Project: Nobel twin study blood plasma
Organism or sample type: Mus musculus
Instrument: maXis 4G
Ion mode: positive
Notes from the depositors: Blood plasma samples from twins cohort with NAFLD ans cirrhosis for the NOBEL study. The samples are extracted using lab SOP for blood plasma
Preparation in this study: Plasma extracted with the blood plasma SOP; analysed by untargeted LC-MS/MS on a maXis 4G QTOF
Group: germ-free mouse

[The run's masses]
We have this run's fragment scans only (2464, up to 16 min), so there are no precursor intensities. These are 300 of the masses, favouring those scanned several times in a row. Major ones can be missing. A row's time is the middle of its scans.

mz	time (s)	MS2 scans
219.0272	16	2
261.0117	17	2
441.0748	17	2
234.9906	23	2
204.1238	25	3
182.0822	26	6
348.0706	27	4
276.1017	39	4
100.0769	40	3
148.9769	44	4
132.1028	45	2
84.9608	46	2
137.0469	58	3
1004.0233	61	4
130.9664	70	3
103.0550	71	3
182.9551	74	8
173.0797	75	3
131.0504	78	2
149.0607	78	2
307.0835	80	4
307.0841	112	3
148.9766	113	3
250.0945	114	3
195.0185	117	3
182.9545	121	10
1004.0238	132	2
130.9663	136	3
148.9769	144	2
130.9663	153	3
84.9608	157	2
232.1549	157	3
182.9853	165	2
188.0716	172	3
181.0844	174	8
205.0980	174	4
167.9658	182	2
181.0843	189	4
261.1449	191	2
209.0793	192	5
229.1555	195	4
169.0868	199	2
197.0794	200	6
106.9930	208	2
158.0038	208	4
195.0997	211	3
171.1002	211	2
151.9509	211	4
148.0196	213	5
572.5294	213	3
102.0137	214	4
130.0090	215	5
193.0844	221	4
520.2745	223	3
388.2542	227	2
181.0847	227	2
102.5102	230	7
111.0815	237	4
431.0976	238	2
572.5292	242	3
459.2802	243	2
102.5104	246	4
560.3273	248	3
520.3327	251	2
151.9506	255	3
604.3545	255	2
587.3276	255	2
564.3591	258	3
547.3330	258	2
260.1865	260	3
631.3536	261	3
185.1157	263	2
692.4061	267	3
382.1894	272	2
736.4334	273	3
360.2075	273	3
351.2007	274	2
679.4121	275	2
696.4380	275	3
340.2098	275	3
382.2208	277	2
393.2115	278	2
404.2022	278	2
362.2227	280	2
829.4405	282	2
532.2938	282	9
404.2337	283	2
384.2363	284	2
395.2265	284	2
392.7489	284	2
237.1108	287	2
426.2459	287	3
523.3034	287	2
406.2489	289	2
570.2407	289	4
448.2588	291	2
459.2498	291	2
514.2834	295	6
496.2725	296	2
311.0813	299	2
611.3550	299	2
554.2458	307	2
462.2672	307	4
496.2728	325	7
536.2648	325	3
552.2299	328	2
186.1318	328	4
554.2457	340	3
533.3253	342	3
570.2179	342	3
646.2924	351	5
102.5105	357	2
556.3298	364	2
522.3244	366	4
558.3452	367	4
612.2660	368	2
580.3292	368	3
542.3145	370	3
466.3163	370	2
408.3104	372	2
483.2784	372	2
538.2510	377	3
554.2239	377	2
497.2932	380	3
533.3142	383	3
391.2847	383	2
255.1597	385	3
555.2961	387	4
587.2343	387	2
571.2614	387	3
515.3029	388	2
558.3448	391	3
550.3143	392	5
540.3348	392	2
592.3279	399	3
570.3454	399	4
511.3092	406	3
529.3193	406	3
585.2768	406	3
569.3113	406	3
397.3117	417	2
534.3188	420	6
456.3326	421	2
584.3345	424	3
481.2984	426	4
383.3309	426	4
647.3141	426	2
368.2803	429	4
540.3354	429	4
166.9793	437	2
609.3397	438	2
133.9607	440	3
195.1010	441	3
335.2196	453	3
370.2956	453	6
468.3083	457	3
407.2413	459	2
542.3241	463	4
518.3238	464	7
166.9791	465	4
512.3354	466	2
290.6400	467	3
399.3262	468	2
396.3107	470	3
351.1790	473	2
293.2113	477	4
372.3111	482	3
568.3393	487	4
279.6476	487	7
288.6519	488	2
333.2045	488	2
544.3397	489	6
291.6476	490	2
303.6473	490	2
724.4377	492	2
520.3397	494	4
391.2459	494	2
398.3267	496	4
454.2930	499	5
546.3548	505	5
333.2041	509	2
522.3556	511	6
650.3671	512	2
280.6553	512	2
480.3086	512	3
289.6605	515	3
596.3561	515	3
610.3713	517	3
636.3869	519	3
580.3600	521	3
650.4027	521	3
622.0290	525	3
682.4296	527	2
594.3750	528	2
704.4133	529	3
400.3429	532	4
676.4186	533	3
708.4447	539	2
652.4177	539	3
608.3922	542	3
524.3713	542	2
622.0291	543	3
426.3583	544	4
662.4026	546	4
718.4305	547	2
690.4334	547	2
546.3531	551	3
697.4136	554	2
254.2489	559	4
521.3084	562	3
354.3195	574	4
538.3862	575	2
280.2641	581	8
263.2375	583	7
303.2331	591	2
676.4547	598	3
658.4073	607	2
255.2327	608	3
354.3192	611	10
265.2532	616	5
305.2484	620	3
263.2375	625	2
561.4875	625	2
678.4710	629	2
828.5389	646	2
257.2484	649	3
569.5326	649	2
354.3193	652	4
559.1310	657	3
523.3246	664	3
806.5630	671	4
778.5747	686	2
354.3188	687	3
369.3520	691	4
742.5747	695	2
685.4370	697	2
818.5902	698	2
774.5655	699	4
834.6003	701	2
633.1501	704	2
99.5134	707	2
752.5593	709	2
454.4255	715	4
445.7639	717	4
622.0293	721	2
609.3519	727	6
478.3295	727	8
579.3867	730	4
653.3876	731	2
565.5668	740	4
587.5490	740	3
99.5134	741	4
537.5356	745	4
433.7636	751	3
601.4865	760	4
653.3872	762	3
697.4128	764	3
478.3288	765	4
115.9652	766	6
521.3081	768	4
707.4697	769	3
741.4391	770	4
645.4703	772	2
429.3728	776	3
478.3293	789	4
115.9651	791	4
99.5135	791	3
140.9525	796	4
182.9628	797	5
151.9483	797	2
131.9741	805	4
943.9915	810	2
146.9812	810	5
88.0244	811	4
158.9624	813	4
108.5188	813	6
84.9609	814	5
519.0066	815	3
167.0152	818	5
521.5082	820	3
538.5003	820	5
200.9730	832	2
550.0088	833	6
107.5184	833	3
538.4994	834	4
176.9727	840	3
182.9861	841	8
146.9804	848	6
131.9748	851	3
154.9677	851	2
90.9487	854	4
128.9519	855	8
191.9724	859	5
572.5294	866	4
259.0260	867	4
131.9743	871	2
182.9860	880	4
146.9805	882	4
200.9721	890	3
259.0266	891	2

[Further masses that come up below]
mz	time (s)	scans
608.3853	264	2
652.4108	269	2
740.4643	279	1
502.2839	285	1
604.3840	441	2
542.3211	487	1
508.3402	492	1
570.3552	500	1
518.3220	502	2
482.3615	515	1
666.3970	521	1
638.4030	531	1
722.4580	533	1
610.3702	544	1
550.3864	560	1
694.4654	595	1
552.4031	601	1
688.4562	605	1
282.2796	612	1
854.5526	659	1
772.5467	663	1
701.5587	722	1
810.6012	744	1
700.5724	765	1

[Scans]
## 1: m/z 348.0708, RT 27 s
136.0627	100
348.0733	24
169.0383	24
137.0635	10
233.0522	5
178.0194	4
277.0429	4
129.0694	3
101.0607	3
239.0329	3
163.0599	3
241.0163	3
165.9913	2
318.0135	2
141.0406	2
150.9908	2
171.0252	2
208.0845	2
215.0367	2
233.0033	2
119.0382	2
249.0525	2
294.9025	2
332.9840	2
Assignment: adenosine 5'-monophosphate, Nc1ncnc2c1ncn2C1OC(COP(=O)(O)O)C(O)C1O or a close isomer (C10H14N5O7P, [M+H]+). Confidence 0.93.
Ranked candidates for C10H14N5O7P [M+H]+:
  adenosine 5'-monophosphate, Nc1ncnc2c1ncn2C1OC(COP(=O)(O)O)C(O)C1O, p=46%
  2'-Adenylic acid, Nc1ncnc2c1ncn2C1OC(CO)C(O)C1OP(=O)(O)O, p=14%
  3'-AMP, Nc1ncnc2c1ncn2C1OC(CO)C(OP(=O)(O)O)C1O, p=14%
  Nc1ncnc2c1ncn2C1OC(C(O)P(=O)(O)O)C(O)C1O, p=6%
  Nc1ncnc2c1ncn2C1(O)OCC(OCP(=O)(O)O)C1O, p=4%
  none of these, p=16%

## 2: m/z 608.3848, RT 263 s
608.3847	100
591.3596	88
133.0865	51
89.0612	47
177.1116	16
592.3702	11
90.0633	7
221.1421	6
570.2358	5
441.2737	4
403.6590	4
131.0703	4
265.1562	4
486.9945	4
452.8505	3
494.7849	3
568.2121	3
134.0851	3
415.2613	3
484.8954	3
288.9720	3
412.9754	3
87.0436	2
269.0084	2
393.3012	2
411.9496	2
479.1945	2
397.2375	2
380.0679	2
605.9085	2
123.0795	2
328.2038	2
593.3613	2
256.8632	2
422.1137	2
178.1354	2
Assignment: Mass differences fit NH3 to 591.3596. Likely HO-PEG13-OH, OCCOCCOCCOCCOCCOCCOCCOCCOCCOCCOCCOCCOCCO (C26H54O14, [M+NH4]+). This scan alone may not settle the call. Confidence 0.89.
Ranked candidates for C26H54O14 [M+NH4]+:
  HO-PEG13-OH, OCCOCCOCCOCCOCCOCCOCCOCCOCCOCCOCCOCCOCCO, p=89%
  none of these, p=11%

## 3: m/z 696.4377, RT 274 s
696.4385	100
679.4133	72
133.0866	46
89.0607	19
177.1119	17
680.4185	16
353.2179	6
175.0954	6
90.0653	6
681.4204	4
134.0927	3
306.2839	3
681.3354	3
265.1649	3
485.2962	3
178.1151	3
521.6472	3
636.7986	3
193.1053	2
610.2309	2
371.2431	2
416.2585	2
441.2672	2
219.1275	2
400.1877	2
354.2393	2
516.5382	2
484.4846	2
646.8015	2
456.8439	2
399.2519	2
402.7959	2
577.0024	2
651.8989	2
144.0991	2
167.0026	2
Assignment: Mass differences fit NH3 to 679.4133. Likely HO-PEG15-OH, OCCOCCOCCOCCOCCOCCOCCOCCOCCOCCOCCOCCOCCOCCOCCO (C30H62O16, [M+NH4]+). This scan alone may not settle the call. Confidence 0.87.
Ranked candidates for C30H62O16 [M+NH4]+:
  HO-PEG15-OH, OCCOCCOCCOCCOCCOCCOCCOCCOCCOCCOCCOCCOCCOCCOCCO, p=87%
  none of these, p=13%

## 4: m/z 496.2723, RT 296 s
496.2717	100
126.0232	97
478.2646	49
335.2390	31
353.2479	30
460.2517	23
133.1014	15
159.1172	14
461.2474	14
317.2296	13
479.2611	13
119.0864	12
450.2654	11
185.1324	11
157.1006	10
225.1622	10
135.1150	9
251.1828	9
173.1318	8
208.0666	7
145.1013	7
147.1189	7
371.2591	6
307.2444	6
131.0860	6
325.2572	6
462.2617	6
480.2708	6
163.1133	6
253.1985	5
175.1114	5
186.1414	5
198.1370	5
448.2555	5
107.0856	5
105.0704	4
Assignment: C26H41NO6S, [M+H]+: CC(CCC(=O)NCCS(=O)(=O)O)C1CCC2C3C=CC4CC(=O)CCC4(C)C3CC(O)C12C or an isomer (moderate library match).

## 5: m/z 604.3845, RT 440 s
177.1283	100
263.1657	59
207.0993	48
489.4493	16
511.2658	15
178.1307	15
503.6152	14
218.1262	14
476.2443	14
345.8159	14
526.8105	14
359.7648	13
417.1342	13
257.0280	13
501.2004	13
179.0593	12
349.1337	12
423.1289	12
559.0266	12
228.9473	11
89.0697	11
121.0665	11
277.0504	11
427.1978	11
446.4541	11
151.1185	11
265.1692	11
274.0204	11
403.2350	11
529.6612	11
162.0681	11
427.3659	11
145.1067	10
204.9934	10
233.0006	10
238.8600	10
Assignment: Likely Cc1cc(CCC(=O)OCCOCCOCCOC(=O)CCc2cc(C)c(O)c(C(C)(C)C)c2)cc(C(C)(C)C)c1O (C34H50O8, [M+NH4]+). Much of the strong signal is not assigned to this ion.

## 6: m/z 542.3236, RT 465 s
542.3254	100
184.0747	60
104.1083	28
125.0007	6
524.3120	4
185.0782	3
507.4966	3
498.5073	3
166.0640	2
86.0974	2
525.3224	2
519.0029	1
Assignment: Level 3: LPC 20:5 | C28H48NO7P | [M+H]+. Double-bond position and branching are not determined.

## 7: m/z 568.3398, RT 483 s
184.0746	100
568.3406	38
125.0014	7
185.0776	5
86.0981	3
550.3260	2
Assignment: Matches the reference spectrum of LPC 22:6: C30H50NO7P, ion [M+H]+. Belongs to lysophosphatidylcholine.

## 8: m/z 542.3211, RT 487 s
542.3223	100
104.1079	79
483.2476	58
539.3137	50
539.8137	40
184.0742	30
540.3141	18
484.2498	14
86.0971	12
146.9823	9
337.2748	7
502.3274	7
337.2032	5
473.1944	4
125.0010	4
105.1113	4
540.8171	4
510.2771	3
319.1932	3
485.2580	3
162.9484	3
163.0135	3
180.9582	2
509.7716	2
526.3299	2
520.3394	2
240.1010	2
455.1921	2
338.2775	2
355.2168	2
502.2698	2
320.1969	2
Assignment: Likely the lipid LPC 18:2 (C26H50NO7P, [M+Na]+).

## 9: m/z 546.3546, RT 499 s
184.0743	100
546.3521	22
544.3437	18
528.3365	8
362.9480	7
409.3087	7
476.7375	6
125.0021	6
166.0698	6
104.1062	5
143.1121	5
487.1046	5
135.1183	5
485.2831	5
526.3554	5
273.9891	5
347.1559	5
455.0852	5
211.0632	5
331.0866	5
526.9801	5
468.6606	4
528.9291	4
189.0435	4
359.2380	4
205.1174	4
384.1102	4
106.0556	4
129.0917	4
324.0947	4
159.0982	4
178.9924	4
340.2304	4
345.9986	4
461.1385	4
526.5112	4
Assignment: Level 3: LPC 20:3 | C28H52NO7P | [M+H]+.

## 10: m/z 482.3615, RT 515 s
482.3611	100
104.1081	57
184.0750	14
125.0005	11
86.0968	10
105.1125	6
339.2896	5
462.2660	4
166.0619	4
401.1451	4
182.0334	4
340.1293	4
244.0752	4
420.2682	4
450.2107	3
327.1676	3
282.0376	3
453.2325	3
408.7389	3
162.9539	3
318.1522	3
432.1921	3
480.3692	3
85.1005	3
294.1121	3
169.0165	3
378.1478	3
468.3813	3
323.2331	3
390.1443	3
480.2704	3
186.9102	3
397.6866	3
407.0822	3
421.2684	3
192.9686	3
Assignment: Likely the lipid LPC O-16:0 (C24H52NO6P, [M+H]+). This scan alone may not settle the call. Confidence 0.85.

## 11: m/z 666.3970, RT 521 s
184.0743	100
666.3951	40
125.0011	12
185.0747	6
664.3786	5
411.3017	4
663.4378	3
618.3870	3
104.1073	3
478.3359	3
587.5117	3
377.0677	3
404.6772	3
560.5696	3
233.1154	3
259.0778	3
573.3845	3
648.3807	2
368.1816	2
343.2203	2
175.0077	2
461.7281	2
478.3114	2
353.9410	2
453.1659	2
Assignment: A weak lead: PC 24:2;O3, C32H60NO11P, [M+H]+. Confidence 0.55.

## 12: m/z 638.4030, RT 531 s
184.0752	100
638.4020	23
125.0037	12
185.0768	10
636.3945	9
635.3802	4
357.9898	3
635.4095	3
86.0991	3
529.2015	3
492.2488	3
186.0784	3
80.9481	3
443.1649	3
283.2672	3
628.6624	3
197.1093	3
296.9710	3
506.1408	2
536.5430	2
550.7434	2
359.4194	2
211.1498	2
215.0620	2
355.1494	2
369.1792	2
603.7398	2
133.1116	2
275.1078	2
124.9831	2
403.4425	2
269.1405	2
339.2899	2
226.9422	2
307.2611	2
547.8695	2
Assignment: A weak lead: PC 23:1;O2, C31H60NO10P, [M+H]+. This scan alone may not settle the call. Confidence 0.79.

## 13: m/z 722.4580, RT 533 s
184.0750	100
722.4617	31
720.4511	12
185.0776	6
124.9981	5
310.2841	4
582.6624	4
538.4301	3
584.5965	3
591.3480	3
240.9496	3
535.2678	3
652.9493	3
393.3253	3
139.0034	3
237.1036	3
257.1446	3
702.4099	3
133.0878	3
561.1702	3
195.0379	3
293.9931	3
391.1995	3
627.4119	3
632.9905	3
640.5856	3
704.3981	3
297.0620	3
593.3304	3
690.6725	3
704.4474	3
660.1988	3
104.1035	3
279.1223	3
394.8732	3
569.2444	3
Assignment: A weak lead: PC 28:2;O3, C36H68NO11P, [M+H]+. This scan alone may not settle the call. Confidence 0.69.

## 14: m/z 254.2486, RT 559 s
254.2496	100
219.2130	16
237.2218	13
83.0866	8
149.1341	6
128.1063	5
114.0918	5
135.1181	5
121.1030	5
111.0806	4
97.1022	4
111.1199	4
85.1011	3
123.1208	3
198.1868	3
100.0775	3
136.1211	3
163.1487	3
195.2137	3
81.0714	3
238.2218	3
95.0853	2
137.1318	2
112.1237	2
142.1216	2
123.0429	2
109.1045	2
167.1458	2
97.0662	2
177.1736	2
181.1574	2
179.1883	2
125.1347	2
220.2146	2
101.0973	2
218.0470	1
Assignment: Mass differences fit H2O + NH3 to 219.2130, C4H8 to 198.1868. Likely the lipid FA 16:1 amide (C16H31NO, [M+H]+). Confidence 0.75.

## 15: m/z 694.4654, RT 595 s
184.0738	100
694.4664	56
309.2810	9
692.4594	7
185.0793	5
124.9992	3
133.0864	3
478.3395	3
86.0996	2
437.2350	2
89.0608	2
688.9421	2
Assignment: Likely the lipid PC 27:1;O2 (C35H68NO10P, [M+H]+). Confidence 0.79.

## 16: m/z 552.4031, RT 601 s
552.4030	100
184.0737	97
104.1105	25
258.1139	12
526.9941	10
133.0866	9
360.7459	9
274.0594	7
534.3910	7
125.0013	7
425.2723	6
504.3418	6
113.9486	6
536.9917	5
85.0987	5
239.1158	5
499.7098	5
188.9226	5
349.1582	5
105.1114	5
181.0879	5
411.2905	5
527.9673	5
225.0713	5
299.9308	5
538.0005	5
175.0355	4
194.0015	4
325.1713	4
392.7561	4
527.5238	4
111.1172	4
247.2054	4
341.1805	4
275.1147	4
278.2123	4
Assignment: A weak lead: LPC 20:0, C28H58NO7P, [M+H]+. Confidence 0.65.

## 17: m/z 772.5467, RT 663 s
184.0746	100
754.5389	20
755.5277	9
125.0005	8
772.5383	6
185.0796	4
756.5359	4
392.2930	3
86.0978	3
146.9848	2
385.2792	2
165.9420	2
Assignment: Mass differences fit H2O to 754.5389. A weak lead: PC 34:3;O, C42H78NO9P, [M+H]+. Confidence 0.68.

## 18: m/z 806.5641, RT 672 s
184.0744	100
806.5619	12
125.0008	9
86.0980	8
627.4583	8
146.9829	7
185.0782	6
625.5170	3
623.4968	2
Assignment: Lipid PC 38:6 (C46H80NO8P, [M+H]+); chains and positions are not fixed. Confidence 0.94.

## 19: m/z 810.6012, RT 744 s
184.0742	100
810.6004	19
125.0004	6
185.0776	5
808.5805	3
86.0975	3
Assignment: Fragments are those of a phosphatidylcholine. Mass fits PC 38:4, C46H84NO8P, as [M+H]+. Sum composition; the individual chains are not resolved.

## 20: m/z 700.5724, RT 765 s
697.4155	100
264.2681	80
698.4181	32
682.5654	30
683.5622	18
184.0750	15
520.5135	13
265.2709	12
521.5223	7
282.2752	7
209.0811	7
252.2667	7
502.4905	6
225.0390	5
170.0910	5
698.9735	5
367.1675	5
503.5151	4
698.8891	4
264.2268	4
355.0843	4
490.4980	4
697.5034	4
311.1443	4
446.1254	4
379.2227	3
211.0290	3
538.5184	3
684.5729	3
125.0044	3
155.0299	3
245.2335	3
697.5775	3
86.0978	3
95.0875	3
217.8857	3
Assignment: Fragments are those of a hexosylceramide. Mass fits HexCer 18:1;O2/16:0, C40H77NO8, as [M+H]+. Double-bond positions are not determined.

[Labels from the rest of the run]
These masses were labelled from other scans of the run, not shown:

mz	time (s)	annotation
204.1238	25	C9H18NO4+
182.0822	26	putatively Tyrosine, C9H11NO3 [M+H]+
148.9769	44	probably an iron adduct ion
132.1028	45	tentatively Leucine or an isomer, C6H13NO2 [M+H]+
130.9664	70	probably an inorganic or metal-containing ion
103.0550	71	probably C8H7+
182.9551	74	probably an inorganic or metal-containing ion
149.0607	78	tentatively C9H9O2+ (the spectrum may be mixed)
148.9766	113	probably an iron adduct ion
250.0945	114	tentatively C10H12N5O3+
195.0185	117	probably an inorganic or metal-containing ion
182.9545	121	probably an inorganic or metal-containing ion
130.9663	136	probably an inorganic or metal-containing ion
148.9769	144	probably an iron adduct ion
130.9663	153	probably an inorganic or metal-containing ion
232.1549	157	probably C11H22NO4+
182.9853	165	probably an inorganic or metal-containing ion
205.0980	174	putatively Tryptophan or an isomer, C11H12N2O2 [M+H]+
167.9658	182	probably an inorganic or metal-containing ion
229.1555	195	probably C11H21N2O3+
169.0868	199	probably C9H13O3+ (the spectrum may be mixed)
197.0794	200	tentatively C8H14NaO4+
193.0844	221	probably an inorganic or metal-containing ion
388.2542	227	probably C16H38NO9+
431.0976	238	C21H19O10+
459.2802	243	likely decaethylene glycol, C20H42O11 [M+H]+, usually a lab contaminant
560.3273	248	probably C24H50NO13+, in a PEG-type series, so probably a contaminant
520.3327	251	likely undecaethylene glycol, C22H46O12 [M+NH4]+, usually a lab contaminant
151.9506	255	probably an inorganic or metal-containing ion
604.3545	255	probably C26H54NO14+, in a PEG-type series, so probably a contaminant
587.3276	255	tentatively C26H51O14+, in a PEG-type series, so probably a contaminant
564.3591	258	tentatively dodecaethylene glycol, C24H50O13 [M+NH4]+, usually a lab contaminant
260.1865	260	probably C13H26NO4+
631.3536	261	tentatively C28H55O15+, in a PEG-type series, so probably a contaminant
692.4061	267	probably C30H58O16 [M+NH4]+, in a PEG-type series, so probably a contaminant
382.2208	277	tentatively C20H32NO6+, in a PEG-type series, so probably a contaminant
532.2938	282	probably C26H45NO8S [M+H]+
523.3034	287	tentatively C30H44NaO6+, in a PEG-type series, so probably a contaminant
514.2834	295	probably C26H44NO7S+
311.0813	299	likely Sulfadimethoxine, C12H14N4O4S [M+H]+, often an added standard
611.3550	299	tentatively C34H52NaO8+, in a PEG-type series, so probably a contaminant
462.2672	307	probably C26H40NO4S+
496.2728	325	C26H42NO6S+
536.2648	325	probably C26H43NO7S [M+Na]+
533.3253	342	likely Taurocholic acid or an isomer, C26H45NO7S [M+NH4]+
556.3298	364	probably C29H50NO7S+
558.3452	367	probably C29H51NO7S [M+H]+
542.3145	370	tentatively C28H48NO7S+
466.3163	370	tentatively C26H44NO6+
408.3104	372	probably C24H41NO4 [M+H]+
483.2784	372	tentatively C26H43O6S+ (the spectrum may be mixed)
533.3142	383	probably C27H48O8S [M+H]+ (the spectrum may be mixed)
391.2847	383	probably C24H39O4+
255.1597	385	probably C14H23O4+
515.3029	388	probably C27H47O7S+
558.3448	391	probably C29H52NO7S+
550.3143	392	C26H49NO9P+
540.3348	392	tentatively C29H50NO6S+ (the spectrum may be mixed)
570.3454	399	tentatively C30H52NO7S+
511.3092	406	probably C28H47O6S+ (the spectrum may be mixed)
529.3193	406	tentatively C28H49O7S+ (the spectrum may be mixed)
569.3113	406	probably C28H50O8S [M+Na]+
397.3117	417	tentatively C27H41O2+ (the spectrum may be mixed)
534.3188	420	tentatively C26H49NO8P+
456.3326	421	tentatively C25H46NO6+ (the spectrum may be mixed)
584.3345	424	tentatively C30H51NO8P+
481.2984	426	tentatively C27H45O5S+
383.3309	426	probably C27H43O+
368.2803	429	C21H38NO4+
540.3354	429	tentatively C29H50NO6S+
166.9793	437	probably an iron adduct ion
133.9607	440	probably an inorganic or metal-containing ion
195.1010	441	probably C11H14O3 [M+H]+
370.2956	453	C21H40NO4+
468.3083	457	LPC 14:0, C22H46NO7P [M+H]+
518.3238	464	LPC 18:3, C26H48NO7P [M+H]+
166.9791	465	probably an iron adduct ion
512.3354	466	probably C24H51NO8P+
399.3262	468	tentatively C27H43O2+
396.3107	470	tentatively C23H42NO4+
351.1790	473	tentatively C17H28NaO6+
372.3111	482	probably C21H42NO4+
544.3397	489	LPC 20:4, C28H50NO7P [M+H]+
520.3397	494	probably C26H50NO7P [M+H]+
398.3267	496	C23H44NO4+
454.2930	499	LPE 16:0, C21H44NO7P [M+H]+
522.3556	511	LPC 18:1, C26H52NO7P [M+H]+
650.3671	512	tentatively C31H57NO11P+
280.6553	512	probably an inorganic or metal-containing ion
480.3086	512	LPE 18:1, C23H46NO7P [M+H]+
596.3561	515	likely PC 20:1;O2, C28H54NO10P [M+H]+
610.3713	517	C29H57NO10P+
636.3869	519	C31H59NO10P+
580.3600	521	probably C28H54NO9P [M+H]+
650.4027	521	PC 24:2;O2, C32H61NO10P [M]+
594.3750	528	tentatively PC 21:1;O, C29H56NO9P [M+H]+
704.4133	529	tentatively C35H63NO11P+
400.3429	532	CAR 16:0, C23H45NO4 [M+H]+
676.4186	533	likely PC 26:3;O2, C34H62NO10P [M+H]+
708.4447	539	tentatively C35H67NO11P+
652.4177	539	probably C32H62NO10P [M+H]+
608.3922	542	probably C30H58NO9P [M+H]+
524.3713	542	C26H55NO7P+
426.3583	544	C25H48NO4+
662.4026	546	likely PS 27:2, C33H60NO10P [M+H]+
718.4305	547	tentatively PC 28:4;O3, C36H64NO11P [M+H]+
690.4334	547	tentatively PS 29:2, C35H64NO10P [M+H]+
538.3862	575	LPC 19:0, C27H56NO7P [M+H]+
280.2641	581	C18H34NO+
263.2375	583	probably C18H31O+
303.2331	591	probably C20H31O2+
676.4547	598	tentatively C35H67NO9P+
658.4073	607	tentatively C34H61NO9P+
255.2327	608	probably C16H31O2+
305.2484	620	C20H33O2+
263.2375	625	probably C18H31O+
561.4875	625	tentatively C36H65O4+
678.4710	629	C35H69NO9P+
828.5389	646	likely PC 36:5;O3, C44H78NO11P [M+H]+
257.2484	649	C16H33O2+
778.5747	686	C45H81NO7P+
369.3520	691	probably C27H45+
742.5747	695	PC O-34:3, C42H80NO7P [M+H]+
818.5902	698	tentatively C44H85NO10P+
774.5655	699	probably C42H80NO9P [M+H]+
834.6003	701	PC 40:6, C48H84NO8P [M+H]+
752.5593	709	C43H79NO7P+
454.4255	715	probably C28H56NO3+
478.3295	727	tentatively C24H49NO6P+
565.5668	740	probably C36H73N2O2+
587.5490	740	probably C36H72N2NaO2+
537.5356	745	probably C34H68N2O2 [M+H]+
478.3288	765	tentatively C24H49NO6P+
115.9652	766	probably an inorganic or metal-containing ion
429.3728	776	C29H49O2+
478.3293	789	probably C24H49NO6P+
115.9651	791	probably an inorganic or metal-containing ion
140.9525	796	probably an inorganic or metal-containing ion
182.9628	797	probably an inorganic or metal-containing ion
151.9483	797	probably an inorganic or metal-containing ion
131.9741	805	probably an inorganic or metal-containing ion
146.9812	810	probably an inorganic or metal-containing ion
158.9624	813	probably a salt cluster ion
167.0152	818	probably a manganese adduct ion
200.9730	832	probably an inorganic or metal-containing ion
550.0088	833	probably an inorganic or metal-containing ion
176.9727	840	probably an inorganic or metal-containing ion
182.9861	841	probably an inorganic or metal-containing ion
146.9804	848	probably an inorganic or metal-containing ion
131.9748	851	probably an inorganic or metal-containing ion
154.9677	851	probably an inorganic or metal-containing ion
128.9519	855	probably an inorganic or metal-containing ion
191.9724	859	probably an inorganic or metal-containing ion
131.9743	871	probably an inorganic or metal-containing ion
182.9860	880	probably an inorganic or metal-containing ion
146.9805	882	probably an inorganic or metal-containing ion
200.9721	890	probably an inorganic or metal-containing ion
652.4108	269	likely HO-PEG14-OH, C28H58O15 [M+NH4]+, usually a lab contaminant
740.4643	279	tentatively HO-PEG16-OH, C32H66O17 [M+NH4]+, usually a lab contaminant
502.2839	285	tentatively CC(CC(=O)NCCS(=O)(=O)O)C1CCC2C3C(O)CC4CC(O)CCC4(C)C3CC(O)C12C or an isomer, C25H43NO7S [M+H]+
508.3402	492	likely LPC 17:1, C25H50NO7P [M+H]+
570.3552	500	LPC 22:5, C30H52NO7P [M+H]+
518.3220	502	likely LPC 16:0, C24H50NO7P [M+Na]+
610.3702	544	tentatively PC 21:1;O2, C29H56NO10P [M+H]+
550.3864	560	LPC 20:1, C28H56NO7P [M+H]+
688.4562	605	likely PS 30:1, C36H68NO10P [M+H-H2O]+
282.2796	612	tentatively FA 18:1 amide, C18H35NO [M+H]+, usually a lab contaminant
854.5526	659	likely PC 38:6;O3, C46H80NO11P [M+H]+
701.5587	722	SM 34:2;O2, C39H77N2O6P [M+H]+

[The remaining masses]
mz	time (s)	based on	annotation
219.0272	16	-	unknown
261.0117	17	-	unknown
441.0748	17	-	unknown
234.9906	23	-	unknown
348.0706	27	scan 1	adenosine 5'-monophosphate or an isomer, C10H14N5O7P [M+H]+
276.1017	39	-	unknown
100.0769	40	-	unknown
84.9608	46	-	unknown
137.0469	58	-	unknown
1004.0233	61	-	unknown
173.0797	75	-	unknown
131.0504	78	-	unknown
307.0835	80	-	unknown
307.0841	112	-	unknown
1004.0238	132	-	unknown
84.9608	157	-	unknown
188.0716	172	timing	probably [M+H-NH3]+ of the molecule that gives 205.0980 (putatively Tryptophan or an isomer)
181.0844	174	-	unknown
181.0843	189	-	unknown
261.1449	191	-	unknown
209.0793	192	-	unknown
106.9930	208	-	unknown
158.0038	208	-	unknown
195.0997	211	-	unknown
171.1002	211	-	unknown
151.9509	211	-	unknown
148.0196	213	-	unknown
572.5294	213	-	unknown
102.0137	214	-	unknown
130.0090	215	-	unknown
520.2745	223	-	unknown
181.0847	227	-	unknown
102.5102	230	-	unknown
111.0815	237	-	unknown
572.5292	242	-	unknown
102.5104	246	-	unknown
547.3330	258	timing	probably [M+H]+ of the molecule that gives 564.3591 (tentatively dodecaethylene glycol), usually a lab contaminant
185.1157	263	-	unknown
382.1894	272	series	probably an ethoxylated polymer, one of a series with steps of C2H4O
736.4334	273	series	probably an ethoxylated polymer, one of a series with steps of C2H4O
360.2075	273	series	probably an ethoxylated polymer, one of a series with steps of C2H4O
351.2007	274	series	probably an ethoxylated polymer, one of a series with steps of C2H4O
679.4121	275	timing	probably [M+H]+ of the molecule that gives 696.4380 (likely HO-PEG15-OH), usually a lab contaminant
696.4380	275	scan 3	likely HO-PEG15-OH, C30H62O16 [M+NH4]+, usually a lab contaminant
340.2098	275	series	probably an ethoxylated polymer, one of a series with steps of C2H4O
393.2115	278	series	probably an ethoxylated polymer, one of a series with steps of C2H4O
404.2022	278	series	probably an ethoxylated polymer, one of a series with steps of C2H4O
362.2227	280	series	probably an ethoxylated polymer, one of a series with steps of C2H4O
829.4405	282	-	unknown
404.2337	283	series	probably an ethoxylated polymer, one of a series with steps of C2H4O
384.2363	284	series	probably an ethoxylated polymer, one of a series with steps of C2H4O
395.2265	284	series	probably an ethoxylated polymer, one of a series with steps of C2H4O
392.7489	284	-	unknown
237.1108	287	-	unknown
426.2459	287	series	probably an ethoxylated polymer, one of a series with steps of C2H4O
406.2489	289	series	probably an ethoxylated polymer, one of a series with steps of C2H4O
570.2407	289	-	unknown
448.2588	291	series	probably an ethoxylated polymer, one of a series with steps of C2H4O
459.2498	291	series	probably an ethoxylated polymer, one of a series with steps of C2H4O
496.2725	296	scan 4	tentatively CC(CCC(=O)NCCS(=O)(=O)O)C1CCC2C3C=CC4CC(=O)CCC4(C)C3CC(O)C12C or an isomer, C26H41NO6S [M+H]+
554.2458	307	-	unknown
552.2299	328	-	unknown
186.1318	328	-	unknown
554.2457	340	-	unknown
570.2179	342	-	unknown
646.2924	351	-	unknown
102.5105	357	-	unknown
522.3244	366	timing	probably [M+H-2H2O]+ of the molecule that gives 558.3452 (C29H51NO7S)
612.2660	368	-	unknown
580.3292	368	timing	probably [M+Na]+ of the molecule that gives 558.3452 (C29H51NO7S)
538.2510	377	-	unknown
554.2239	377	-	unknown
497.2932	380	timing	probably [M+H-2H2O]+ of the molecule that gives 533.3142 (C27H48O8S)
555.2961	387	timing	probably [M+Na]+ of the molecule that gives 533.3142 (C27H48O8S)
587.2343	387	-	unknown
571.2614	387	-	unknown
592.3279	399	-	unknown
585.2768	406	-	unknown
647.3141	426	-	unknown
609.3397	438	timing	probably [M+Na]+ of the molecule that gives 604.3840 (C34H50O8), usually a lab contaminant
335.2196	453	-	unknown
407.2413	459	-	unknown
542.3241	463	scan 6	LPC 20:5, C28H48NO7P [M+H]+
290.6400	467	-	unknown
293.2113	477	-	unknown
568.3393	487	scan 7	putatively LPC 22:6, C30H50NO7P [M+H]+
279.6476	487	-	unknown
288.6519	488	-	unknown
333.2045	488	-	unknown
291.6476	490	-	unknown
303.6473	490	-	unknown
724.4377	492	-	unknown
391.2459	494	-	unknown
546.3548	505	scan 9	LPC 20:3, C28H52NO7P [M+H]+
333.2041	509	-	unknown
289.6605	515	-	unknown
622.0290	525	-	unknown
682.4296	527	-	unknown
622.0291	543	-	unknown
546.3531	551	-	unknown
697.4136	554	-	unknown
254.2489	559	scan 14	likely FA 16:1 amide, C16H31NO [M+H]+
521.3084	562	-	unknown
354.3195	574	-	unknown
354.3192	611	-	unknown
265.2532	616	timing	probably [M+H-NH3]+ of the molecule that gives 282.2796 (tentatively FA 18:1 amide), usually a lab contaminant
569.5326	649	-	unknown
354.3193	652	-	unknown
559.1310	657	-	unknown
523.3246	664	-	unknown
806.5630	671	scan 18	PC 38:6, C46H80NO8P [M+H]+
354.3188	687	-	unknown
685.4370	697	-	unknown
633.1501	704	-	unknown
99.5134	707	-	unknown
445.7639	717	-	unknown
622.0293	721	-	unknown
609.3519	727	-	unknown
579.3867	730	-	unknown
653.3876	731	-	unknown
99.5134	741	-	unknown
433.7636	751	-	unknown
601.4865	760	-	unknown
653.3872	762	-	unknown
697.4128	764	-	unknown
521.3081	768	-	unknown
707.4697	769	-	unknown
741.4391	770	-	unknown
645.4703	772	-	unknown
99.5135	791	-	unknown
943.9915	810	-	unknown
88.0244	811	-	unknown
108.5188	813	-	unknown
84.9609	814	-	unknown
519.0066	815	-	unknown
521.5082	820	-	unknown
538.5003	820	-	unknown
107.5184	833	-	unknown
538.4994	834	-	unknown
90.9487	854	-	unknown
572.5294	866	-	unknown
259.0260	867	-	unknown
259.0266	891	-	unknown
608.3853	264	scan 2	likely HO-PEG13-OH, C26H54O14 [M+NH4]+, usually a lab contaminant
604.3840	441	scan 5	likely Cc1cc(CCC(=O)OCCOCCOCCOC(=O)CCc2cc(C)c(O)c(C(C)(C)C)c2)cc(C(C)(C)C)c1O, C34H50O8 [M+NH4]+ (the spectrum may be mixed), usually a lab contaminant
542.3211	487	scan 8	likely LPC 18:2, C26H50NO7P [M+Na]+
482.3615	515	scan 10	likely LPC O-16:0, C24H52NO6P [M+H]+
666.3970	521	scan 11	tentatively PC 24:2;O3, C32H60NO11P [M+H]+
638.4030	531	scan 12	tentatively PC 23:1;O2, C31H60NO10P [M+H]+
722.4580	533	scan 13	tentatively PC 28:2;O3, C36H68NO11P [M+H]+
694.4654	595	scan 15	likely PC 27:1;O2, C35H68NO10P [M+H]+
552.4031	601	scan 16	tentatively LPC 20:0, C28H58NO7P [M+H]+
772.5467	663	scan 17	tentatively PC 34:3;O, C42H78NO9P [M+H]+
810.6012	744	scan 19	PC 38:4, C46H84NO8P [M+H]+
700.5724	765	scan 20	HexCer 18:1;O2/16:0, C40H77NO8 [M+H]+

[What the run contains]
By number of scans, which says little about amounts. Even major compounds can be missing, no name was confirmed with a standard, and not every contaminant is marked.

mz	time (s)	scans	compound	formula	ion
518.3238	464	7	LPC 18:3	C26H48NO7P	[M+H]+
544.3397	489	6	LPC 20:4	C28H50NO7P	[M+H]+
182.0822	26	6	putatively Tyrosine	C9H11NO3	[M+H]+
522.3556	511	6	LPC 18:1	C26H52NO7P	[M+H]+
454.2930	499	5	LPE 16:0	C21H44NO7P	[M+H]+
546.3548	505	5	LPC 20:3	C28H52NO7P	[M+H]+
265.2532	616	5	tentatively FA 18:1 amide, usually a lab contaminant	C18H35NO	probably [M+H-NH3]+
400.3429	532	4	CAR 16:0	C23H45NO4	[M+H]+
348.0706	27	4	adenosine 5'-monophosphate or an isomer	C10H14N5O7P	[M+H]+
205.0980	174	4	putatively Tryptophan or an isomer	C11H12N2O2	[M+H]+
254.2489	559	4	likely FA 16:1 amide	C16H31NO	[M+H]+
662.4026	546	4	likely PS 27:2	C33H60NO10P	[M+H]+
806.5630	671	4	PC 38:6	C46H80NO8P	[M+H]+
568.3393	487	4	putatively LPC 22:6	C30H50NO7P	[M+H]+
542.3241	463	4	LPC 20:5	C28H48NO7P	[M+H]+
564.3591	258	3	tentatively dodecaethylene glycol, usually a lab contaminant	C24H50O13	[M+NH4]+
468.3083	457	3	LPC 14:0	C22H46NO7P	[M+H]+
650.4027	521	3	PC 24:2;O2	C32H61NO10P	[M]+
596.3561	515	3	likely PC 20:1;O2	C28H54NO10P	[M+H]+
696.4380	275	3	likely HO-PEG15-OH, usually a lab contaminant	C30H62O16	[M+NH4]+
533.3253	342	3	likely Taurocholic acid or an isomer	C26H45NO7S	[M+NH4]+
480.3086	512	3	LPE 18:1	C23H46NO7P	[M+H]+
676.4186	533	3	likely PC 26:3;O2	C34H62NO10P	[M+H]+
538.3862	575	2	LPC 19:0	C27H56NO7P	[M+H]+
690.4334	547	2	tentatively PS 29:2	C35H64NO10P	[M+H]+
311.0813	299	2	likely Sulfadimethoxine, often an added standard	C12H14N4O4S	[M+H]+
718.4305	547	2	tentatively PC 28:4;O3	C36H64NO11P	[M+H]+
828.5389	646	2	likely PC 36:5;O3	C44H78NO11P	[M+H]+
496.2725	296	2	tentatively CC(CCC(=O)NCCS(=O)(=O)O)C1CCC2C3C=CC4CC(=O)CCC4(C)C3CC(O)C12C or an isomer	C26H41NO6S	[M+H]+
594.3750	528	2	tentatively PC 21:1;O	C29H56NO9P	[M+H]+
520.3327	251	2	likely undecaethylene glycol, usually a lab contaminant	C22H46O12	[M+NH4]+
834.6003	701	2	PC 40:6	C48H84NO8P	[M+H]+
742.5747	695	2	PC O-34:3	C42H80NO7P	[M+H]+
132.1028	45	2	tentatively Leucine or an isomer	C6H13NO2	[M+H]+
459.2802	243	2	likely decaethylene glycol, usually a lab contaminant	C20H42O11	[M+H]+
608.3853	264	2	likely HO-PEG13-OH, usually a lab contaminant	C26H54O14	[M+NH4]+
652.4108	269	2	likely HO-PEG14-OH, usually a lab contaminant	C28H58O15	[M+NH4]+
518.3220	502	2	likely LPC 16:0	C24H50NO7P	[M+Na]+
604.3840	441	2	likely Cc1cc(CCC(=O)OCCOCCOCCOC(=O)CCc2cc(C)c(O)c(C(C)(C)C)c2)cc(C(C)(C)C)c1O (the spectrum may be mixed), usually a lab contaminant	C34H50O8	[M+NH4]+
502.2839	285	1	tentatively CC(CC(=O)NCCS(=O)(=O)O)C1CCC2C3C(O)CC4CC(O)CCC4(C)C3CC(O)C12C or an isomer	C25H43NO7S	[M+H]+
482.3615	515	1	likely LPC O-16:0	C24H52NO6P	[M+H]+
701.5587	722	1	SM 34:2;O2	C39H77N2O6P	[M+H]+
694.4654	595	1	likely PC 27:1;O2	C35H68NO10P	[M+H]+
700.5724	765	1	HexCer 18:1;O2/16:0	C40H77NO8	[M+H]+
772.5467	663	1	tentatively PC 34:3;O	C42H78NO9P	[M+H]+
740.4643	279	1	tentatively HO-PEG16-OH, usually a lab contaminant	C32H66O17	[M+NH4]+
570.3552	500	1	LPC 22:5	C30H52NO7P	[M+H]+
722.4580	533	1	tentatively PC 28:2;O3	C36H68NO11P	[M+H]+
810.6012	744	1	PC 38:4	C46H84NO8P	[M+H]+
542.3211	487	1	likely LPC 18:2	C26H50NO7P	[M+Na]+
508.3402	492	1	likely LPC 17:1	C25H50NO7P	[M+H]+
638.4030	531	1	tentatively PC 23:1;O2	C31H60NO10P	[M+H]+
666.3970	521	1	tentatively PC 24:2;O3	C32H60NO11P	[M+H]+
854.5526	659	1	likely PC 38:6;O3	C46H80NO11P	[M+H]+
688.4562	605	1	likely PS 30:1	C36H68NO10P	[M+H-H2O]+
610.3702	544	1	tentatively PC 21:1;O2	C29H56NO10P	[M+H]+
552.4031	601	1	tentatively LPC 20:0	C28H58NO7P	[M+H]+
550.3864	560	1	LPC 20:1	C28H56NO7P	[M+H]+